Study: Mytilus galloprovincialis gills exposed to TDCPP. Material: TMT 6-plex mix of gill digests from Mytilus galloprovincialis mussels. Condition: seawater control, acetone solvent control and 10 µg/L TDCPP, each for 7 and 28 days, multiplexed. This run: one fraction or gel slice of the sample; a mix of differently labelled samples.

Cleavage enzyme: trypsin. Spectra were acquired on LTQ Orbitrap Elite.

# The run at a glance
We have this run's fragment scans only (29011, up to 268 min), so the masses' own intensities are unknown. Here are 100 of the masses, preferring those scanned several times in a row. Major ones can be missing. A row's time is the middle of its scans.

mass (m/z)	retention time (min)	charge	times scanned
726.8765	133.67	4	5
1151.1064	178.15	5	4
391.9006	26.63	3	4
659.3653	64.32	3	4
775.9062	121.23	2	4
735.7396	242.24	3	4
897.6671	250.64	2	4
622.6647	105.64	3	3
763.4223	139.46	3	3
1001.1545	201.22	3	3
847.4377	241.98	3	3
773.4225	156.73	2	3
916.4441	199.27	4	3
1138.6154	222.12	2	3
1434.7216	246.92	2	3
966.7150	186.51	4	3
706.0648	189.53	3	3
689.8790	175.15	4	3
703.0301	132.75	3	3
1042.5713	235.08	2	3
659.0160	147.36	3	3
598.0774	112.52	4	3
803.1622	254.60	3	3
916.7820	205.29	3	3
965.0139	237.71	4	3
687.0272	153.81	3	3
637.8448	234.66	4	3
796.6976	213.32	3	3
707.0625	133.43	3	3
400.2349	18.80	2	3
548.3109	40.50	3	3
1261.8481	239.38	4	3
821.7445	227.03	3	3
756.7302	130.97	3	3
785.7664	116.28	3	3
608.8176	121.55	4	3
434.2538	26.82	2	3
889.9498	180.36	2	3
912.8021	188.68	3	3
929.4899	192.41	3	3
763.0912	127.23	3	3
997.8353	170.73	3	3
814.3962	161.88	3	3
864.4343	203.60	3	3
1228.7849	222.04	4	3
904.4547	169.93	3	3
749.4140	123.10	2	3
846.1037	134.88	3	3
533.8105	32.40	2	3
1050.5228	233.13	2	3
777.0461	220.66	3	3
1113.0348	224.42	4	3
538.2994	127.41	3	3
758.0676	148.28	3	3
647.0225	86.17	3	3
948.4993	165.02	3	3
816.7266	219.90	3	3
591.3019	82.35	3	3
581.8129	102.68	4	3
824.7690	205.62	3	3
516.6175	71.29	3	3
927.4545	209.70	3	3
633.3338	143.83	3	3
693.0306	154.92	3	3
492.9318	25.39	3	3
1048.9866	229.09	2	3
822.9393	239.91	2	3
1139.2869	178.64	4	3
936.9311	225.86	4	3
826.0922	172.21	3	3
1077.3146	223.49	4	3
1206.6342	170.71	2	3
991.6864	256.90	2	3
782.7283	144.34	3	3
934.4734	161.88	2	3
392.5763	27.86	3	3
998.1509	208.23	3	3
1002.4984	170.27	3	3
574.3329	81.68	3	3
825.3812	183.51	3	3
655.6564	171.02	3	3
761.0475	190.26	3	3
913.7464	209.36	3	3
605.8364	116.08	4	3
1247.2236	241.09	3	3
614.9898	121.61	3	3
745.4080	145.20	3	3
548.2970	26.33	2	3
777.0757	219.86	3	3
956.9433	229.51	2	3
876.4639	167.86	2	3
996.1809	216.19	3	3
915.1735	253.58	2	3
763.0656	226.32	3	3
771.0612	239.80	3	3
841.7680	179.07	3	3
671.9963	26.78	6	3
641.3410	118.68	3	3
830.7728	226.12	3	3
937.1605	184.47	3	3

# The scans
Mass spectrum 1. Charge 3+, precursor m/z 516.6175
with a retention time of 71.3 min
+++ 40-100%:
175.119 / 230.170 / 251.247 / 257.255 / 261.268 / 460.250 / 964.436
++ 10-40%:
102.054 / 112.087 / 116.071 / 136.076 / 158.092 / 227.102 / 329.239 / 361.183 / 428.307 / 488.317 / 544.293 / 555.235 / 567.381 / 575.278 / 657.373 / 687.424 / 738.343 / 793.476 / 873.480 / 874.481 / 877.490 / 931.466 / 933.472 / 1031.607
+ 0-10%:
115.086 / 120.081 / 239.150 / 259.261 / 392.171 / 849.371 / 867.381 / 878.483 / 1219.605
Fragment annotation:
102.054 imm. E
112.087 imm. R-NH3
136.076 imm. Y
158.092 y1-NH3
175.119 y1
230.170 cleaved tag
329.239 b1
361.183 y3
428.307 b2
460.250 y4
567.381 b3-NH3
575.278 y5
738.343 y6
793.476 b5-NH3
849.371 y7-H2O
867.381 y7
964.436 y8
1219.605 y10
Top hit: [+229.1629]-VVRPEYDVGER
Probability: 99%

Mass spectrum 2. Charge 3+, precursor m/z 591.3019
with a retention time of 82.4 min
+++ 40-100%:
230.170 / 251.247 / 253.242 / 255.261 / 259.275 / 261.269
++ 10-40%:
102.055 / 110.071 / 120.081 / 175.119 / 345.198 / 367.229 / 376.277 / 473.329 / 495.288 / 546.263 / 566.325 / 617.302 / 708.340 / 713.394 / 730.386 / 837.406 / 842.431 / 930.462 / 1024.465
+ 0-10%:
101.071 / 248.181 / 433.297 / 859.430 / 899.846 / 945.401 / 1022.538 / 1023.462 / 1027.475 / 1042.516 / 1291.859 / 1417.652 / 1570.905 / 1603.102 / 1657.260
Fragment annotation:
101.071 imm. Q
102.055 imm. E
110.071 imm. H
120.081 imm. F
175.119 y1
230.170 cleaved tag
367.229 b1
495.288 b2
546.263 y5
566.325 b3
617.302 y6
713.394 b4
730.386 y7
842.431 b5
859.430 y8
930.462 y9
1042.516 b7
Top hit: [+229.1629]-HQAFEAELAANADR
Probability: 99%

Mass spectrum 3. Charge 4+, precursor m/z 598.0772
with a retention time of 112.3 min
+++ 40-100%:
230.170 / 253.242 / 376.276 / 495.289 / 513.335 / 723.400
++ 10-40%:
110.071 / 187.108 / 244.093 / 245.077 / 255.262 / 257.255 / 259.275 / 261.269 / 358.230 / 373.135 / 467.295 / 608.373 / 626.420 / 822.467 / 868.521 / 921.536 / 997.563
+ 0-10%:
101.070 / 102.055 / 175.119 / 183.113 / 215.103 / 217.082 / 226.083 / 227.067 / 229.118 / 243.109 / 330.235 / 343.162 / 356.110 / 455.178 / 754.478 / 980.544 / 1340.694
Fragment annotation:
101.070 imm. Q
102.055 imm. E
110.071 imm. H
187.108 int(DV-CO)
215.103 int(DV)
217.082 int(DE-CO)
227.067 int(DE-H2O)
229.118 int(ID)
230.170 cleaved tag
243.109 int(NQ)
244.093 int(QD)
245.077 int(DE)
330.235 a1
343.162 int(VQD)
358.230 b1
373.135 int(QDE)
376.276 y1
467.295 a2
495.289 b2
513.335 y2
608.373 b3
626.420 y3
723.400 b4
754.478 y4
822.467 b5
868.521 y5
921.536 b6
980.544 y6-NH3
997.563 y6
1340.694 y9
Top hit: [+229.1629]-QHIDVVQDEVENQLHK[+229.1629]
Probability: 99%

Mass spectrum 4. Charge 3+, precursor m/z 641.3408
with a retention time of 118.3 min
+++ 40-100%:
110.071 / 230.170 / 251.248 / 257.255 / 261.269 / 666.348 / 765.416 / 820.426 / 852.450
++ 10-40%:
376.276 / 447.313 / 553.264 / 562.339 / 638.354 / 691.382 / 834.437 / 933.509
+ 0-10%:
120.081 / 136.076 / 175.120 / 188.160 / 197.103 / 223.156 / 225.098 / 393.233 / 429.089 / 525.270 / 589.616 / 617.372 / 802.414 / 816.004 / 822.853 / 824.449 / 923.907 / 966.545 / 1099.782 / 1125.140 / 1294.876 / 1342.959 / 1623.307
Fragment annotation:
110.071 imm. H
136.076 imm. Y
197.103 int(SH-CO)
225.098 int(SH)
230.170 cleaved tag
376.276 y1
393.233 b1
447.313 y2
525.270 a2
553.264 b2
562.339 y3
638.354 a3
666.348 b3
691.382 y4
765.416 b4
802.414 y5-H2O
820.426 y5
824.449 a5
834.437 b5-H2O
852.450 b5
933.509 y6
Top hit: [+229.1629]-YC[+57.0215]IVSHLEEDAK[+229.1629]
Probability: 99%

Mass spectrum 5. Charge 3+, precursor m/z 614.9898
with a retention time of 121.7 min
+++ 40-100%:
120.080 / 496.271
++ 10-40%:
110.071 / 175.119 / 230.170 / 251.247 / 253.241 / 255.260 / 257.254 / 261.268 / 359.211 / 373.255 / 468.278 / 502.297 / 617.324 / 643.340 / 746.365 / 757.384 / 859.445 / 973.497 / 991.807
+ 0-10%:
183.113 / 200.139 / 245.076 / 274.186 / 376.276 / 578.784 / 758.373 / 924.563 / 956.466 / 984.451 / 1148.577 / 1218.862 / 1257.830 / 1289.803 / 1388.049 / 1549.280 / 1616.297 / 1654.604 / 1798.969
Fragment annotation:
110.071 imm. H
120.080 imm. F
175.119 y1
230.170 cleaved tag
245.076 int(ED)
274.186 y2
359.211 b1
373.255 y3
468.278 a2
496.271 b2
502.297 y4
617.324 y5
643.340 b3
746.365 y6
757.384 b4
859.445 y7
956.466 y8-NH3
973.497 y8
Top hit: [+229.1629]-EHFNINLEDEVVR
Probability: 99%

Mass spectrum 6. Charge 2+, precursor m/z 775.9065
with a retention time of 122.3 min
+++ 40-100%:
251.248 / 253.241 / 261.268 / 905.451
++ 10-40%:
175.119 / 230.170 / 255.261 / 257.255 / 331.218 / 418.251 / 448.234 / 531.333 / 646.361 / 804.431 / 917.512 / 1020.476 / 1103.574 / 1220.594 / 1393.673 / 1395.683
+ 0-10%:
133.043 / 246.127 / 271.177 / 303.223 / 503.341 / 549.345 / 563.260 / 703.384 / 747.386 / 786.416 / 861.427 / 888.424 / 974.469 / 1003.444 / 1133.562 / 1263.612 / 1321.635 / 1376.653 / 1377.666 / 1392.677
Fragment annotation:
133.043 imm. C(cam)
175.119 y1
230.170 cleaved tag
271.177 y2-NH3
303.223 a1
331.218 b1
418.251 b2
448.234 y3
503.341 a3
531.333 b3
563.260 y4
646.361 b4
703.384 b5
747.386 y6
786.416 b6-H2O
804.431 b6
888.424 y8-NH3
905.451 y8
917.512 b7
1003.444 y9-NH3
1020.476 y9
1103.574 b9
1133.562 y10
1220.594 y11
1263.612 b10
Top hit: [+229.1629]-TSLN[+0.9840]GTLADC[+57.0215]IR
Probability: 99%

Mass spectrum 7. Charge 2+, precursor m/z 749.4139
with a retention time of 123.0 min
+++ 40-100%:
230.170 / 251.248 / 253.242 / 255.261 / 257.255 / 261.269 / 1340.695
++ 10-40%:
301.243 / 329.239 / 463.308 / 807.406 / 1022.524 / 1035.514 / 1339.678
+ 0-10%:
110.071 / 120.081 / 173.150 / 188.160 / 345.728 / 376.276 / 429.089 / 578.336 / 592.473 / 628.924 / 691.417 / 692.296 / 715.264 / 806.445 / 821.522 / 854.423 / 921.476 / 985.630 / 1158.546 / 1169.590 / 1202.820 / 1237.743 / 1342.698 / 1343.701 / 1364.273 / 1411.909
Fragment annotation:
120.081 imm. F
230.170 cleaved tag
301.243 a1
329.239 b1
376.276 y1
463.308 y2
578.336 y3
691.417 y4
806.445 y5
807.406 b5
921.476 y6
1022.524 y7
1035.514 b7
1169.590 y8
Top hit: [+229.1629]-VFTDDIDSK[+229.1629]
Probability: 99%

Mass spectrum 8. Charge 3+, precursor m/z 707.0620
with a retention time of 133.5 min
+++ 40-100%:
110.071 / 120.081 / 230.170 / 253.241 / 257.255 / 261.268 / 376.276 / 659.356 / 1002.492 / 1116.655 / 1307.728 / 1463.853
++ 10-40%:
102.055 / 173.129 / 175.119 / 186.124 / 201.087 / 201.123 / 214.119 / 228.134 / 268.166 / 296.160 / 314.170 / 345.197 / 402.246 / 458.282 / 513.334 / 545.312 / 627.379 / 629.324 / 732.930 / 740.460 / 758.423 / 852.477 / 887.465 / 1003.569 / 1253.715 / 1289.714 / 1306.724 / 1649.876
Fragment annotation:
102.055 imm. E
110.071 imm. H
175.119 y1
201.087 b2
230.170 cleaved tag
296.160 b3-H2O
314.170 b3
402.246 y3
1003.569 y6
1116.655 y7
1253.715 y8
1463.853 y10
Top hit: [+42.0106]-ASINVEPLHLEK[+229.1629]DINR
Probability: 99%

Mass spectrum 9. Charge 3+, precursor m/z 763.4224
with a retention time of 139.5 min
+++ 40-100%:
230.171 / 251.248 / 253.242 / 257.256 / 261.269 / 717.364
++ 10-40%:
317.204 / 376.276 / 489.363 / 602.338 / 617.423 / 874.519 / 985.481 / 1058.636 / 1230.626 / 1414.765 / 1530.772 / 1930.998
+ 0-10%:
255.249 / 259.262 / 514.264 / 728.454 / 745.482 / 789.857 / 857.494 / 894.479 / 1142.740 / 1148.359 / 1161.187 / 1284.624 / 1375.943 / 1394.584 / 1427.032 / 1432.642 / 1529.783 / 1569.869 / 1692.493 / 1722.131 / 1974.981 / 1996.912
Fragment annotation:
230.171 cleaved tag
317.204 b1
376.276 y1
489.363 y2
514.264 int(DERI)
602.338 b4
617.423 y3
717.364 b5
728.454 y4-NH3
745.482 y4
857.494 y5-NH3
874.519 y5
985.481 b7-NH3
1058.636 y7
1230.626 b9
1284.624 b10-NH3
Top hit: [+229.1629]-SVADDERIDALEQQLK[+229.1629]
Probability: 99%

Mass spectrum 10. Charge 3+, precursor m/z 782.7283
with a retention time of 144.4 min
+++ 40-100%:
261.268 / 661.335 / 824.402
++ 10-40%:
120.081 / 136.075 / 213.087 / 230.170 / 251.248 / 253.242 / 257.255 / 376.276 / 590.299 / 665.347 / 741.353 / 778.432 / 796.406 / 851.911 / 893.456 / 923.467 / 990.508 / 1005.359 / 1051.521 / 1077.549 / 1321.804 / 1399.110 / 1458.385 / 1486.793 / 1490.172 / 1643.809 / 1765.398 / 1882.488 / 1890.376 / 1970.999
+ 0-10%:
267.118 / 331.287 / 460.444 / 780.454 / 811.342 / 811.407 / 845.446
Fragment annotation:
120.081 imm. F
136.075 imm. Y
213.087 int(PD)
230.170 cleaved tag
376.276 y1
590.299 b4
661.335 b5
665.347 y3
778.432 y4
796.406 a6
824.402 b6
893.456 y5
923.467 b7
990.508 y6
1051.521 b8
1077.549 y7
Top hit: [+229.1629]-STGDAYVQFASPDLC[+57.0215]EK[+229.1629]
Probability: 99%

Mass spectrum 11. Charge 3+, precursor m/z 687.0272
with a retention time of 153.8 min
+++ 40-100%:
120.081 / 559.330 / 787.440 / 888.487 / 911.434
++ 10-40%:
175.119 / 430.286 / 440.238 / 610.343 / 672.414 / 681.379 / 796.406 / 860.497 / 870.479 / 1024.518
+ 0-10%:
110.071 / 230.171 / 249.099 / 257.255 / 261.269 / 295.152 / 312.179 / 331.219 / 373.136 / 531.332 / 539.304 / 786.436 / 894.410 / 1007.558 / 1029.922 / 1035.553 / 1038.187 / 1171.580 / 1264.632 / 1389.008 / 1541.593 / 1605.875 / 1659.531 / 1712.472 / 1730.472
Fragment annotation:
110.071 imm. H
120.081 imm. F
175.119 y1
230.171 cleaved tag
295.152 y2-NH3
312.179 y2
331.219 b1
373.136 int(DDAA)
430.286 b2
440.238 y3
531.332 a3
539.304 y4
559.330 b3
610.343 y5
672.414 b4
681.379 y6
787.440 b5
796.406 y7
860.497 a6
870.479 b6-H2O
888.487 b6
894.410 y8-NH3
911.434 y8
1007.558 a7
1024.518 y9
1035.553 b7
1171.580 y10
Top hit: [+229.1629]-TVELDTFLDDAAVQHR
Probability: 99%

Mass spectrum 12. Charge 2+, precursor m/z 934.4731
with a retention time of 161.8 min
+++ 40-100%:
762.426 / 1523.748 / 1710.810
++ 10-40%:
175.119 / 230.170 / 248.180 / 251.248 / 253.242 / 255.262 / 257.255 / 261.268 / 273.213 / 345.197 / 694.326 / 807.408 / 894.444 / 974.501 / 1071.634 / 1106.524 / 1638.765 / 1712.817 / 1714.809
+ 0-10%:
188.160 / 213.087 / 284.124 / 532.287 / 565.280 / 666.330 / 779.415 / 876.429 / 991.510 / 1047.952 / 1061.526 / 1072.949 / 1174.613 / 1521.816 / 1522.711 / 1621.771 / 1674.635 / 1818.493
Fragment annotation:
175.119 y1
213.087 int(PD)
230.170 cleaved tag
284.124 int(PDA)
345.197 b1
532.287 y4-NH3
565.280 b3
666.330 a4
694.326 b4
762.426 y7
779.415 a5
807.408 b5
876.429 b6-H2O
894.444 b6
974.501 y9
991.510 b7
1061.526 y10
1106.524 b8
1174.613 y11
1523.748 y14
Top hit: [+229.1629]-N[+0.9840]GYELSPDAAANFIR
Probability: 99%

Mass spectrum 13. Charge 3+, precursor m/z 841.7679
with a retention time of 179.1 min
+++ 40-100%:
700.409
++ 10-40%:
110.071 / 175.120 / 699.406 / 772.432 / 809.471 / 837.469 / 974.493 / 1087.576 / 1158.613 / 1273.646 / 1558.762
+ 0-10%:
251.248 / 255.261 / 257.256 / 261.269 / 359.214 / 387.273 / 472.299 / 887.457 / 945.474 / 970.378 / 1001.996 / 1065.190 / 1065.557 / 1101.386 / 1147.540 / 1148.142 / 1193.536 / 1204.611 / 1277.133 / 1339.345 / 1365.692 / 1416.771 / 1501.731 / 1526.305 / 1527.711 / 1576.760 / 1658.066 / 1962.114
Fragment annotation:
110.071 imm. H
175.120 y1
359.214 b1
387.273 y3
472.299 b2
700.409 b4
772.432 y7
809.471 a5
837.469 b5
887.457 y8
974.493 y9
1087.576 y10
1158.613 y11
1273.646 y12
1365.692 b10
1558.762 y15
Top hit: [+229.1629]-ELLDHQGDIDALSDAAQDLVR
Probability: 99%

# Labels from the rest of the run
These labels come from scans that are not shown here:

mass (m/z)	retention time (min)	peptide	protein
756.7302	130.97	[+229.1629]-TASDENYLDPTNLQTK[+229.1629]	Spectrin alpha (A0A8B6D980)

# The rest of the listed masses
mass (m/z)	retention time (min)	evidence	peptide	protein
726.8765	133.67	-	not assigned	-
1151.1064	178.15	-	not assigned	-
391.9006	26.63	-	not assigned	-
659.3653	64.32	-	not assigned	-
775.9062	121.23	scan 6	[+229.1629]-TSLN[+0.9840]GTLADC[+57.0215]IR	Creatine kinase (A0A8B6G3F1)
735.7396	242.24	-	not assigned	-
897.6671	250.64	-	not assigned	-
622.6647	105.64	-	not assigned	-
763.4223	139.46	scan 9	[+229.1629]-SVADDERIDALEQQLK[+229.1629]	Tropomyosin (A0A8B6F4Z9)
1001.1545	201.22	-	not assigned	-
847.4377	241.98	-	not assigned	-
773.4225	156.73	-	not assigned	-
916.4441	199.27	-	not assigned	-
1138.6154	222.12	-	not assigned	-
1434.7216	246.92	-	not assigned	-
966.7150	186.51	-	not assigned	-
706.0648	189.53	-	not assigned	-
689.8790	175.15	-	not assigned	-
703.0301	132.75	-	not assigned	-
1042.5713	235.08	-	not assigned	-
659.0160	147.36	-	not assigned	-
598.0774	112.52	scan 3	[+229.1629]-QHIDVVQDEVENQLHK[+229.1629]	Tektin (A0A8B6CY60)
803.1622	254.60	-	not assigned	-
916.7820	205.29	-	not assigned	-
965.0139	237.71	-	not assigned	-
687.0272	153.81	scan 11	[+229.1629]-TVELDTFLDDAAVQHR	Actin-modulator (A0A8B6HGI4)
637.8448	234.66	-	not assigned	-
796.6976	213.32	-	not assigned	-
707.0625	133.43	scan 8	[+42.0106]-ASINVEPLHLEK[+229.1629]DINR	Protein lin-7 homolog (A0A8B6GKF6)
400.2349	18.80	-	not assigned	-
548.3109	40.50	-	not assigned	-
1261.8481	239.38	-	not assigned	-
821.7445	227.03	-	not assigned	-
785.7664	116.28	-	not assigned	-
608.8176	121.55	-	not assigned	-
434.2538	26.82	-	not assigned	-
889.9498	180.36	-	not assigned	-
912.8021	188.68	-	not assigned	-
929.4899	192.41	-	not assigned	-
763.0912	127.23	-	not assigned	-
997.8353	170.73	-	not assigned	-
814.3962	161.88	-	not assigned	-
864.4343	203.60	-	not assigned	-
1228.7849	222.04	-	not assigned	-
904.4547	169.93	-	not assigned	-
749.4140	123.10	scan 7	[+229.1629]-VFTDDIDSK[+229.1629]	DUF4795 domain-containing protein (A0A8B6G5T3)
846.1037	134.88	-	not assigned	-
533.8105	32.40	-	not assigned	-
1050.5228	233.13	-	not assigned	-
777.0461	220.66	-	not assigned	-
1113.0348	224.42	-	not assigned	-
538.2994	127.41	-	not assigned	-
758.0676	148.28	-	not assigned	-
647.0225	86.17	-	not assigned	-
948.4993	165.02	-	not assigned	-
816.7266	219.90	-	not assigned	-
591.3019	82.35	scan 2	[+229.1629]-HQAFEAELAANADR	Spectrin alpha (A0A8B6D980)
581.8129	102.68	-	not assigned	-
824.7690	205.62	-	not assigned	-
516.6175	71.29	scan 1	[+229.1629]-VVRPEYDVGER	Hemicentin (A0A8B6GHQ6)
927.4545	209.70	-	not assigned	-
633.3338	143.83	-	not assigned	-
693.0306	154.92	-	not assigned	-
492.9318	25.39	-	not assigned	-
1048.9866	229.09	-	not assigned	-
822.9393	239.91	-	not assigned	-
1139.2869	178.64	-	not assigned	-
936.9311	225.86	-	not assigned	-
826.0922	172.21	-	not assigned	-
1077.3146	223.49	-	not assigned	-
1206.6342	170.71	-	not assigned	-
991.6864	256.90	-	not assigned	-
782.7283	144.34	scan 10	[+229.1629]-STGDAYVQFASPDLC[+57.0215]EK[+229.1629]	Heterogeneous nuclear ribonucleoprotein F/H (A0A8B6DV60)
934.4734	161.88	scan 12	[+229.1629]-N[+0.9840]GYELSPDAAANFIR	Proteasome subunit beta (A0A8B6CK07)
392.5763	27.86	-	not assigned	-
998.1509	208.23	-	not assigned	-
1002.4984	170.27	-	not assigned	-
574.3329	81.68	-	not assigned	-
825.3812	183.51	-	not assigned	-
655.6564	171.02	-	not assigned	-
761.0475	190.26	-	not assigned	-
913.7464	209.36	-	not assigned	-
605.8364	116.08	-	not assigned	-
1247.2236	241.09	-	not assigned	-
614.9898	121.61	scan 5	[+229.1629]-EHFNINLEDEVVR	NAD(P) transhydrogenase, mitochondrial (A0A8B6HSX3)
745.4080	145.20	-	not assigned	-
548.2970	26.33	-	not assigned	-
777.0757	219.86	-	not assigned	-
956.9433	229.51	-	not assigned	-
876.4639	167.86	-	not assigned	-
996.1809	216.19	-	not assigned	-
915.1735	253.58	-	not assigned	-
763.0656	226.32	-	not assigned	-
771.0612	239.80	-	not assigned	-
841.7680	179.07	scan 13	[+229.1629]-ELLDHQGDIDALSDAAQDLVR	Nesprin-1 (A0A8B6F2T3)
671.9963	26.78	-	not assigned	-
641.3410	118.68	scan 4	[+229.1629]-YC[+57.0215]IVSHLEEDAK[+229.1629]	Laminin, beta 1 (A0A8B6D042)
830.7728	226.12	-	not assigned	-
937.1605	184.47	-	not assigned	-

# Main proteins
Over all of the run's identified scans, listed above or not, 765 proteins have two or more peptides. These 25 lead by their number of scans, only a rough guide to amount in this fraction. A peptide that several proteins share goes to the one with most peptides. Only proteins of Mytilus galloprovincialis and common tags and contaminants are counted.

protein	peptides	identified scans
Rootletin (MGAL_10B030738, A0A8B6DTX0)	66	80
Tubulin beta chain (MGAL_10B061204, A0A8B6FTF9)	16	50
Myosin heavy chain (MGAL_10B062845, A0A8B6EPW8)	38	43
Spectrin alpha (MGAL_10B045158, A0A8B6D980)	32	39
Actin (MGAL_10B092169A, A0A8B6GYR0)	15	38
Uncharacterized protein (MGAL_10B077567, A0A8B6HIV7)	30	34
Tropomyosin (P91958)	22	29
Paramyosin (O96064)	23	27
Collagen, type VI, alpha (MGAL_10B022863, A0A8B6H779)	22	27
Myosin heavy chain (MHC, Q9U0S7)	22	27
Tubulin alpha chain (MGAL_10B003789, A0A8B6G8A7)	11	27
Heat shock protein 90kDa beta (MGAL_10B072105, A0A8B6BR27)	18	23
Putative C1q domain containing protein MgC1q6 (MgC1q6, F0V443)	8	22
SCO-spondin (MGAL_10B040589, A0A8B6DPQ0)	19	21
Major vault protein (MGAL_10B062589, A0A8B6C847)	15	21
Calponin-homology (CH) domain-containing protein (MGAL_10B092334B, A0A8B6CDM1)	18	20
Protein disulfide-isomerase (MGAL_10B011470, A0A8B6EJ02)	16	20
Tektin (MGAL_10B089700, A0A8B6FPY5)	16	20
Na(+)/H(+) exchange regulatory cofactor NHE-RF1 (MGAL_10B090183, A0A8B6EU84)	12	20
Dynein heavy chain, axonemal (MGAL_10B063050, A0A8B6DPS1)	19	19
Tektin (MGAL_10B039022, A0A8B6CY60)	11	17
Tektin (MGAL_10B025588, A0A8B6GPN2)	14	16
Creatine kinase (MGAL_10B039074, A0A8B6G3F1)	9	16
Nesprin-1 (MGAL_10B088968, A0A8B6F2T3)	13	15
Spectrin beta chain (MGAL_10B079156, A0A8B6DFY0)	13	15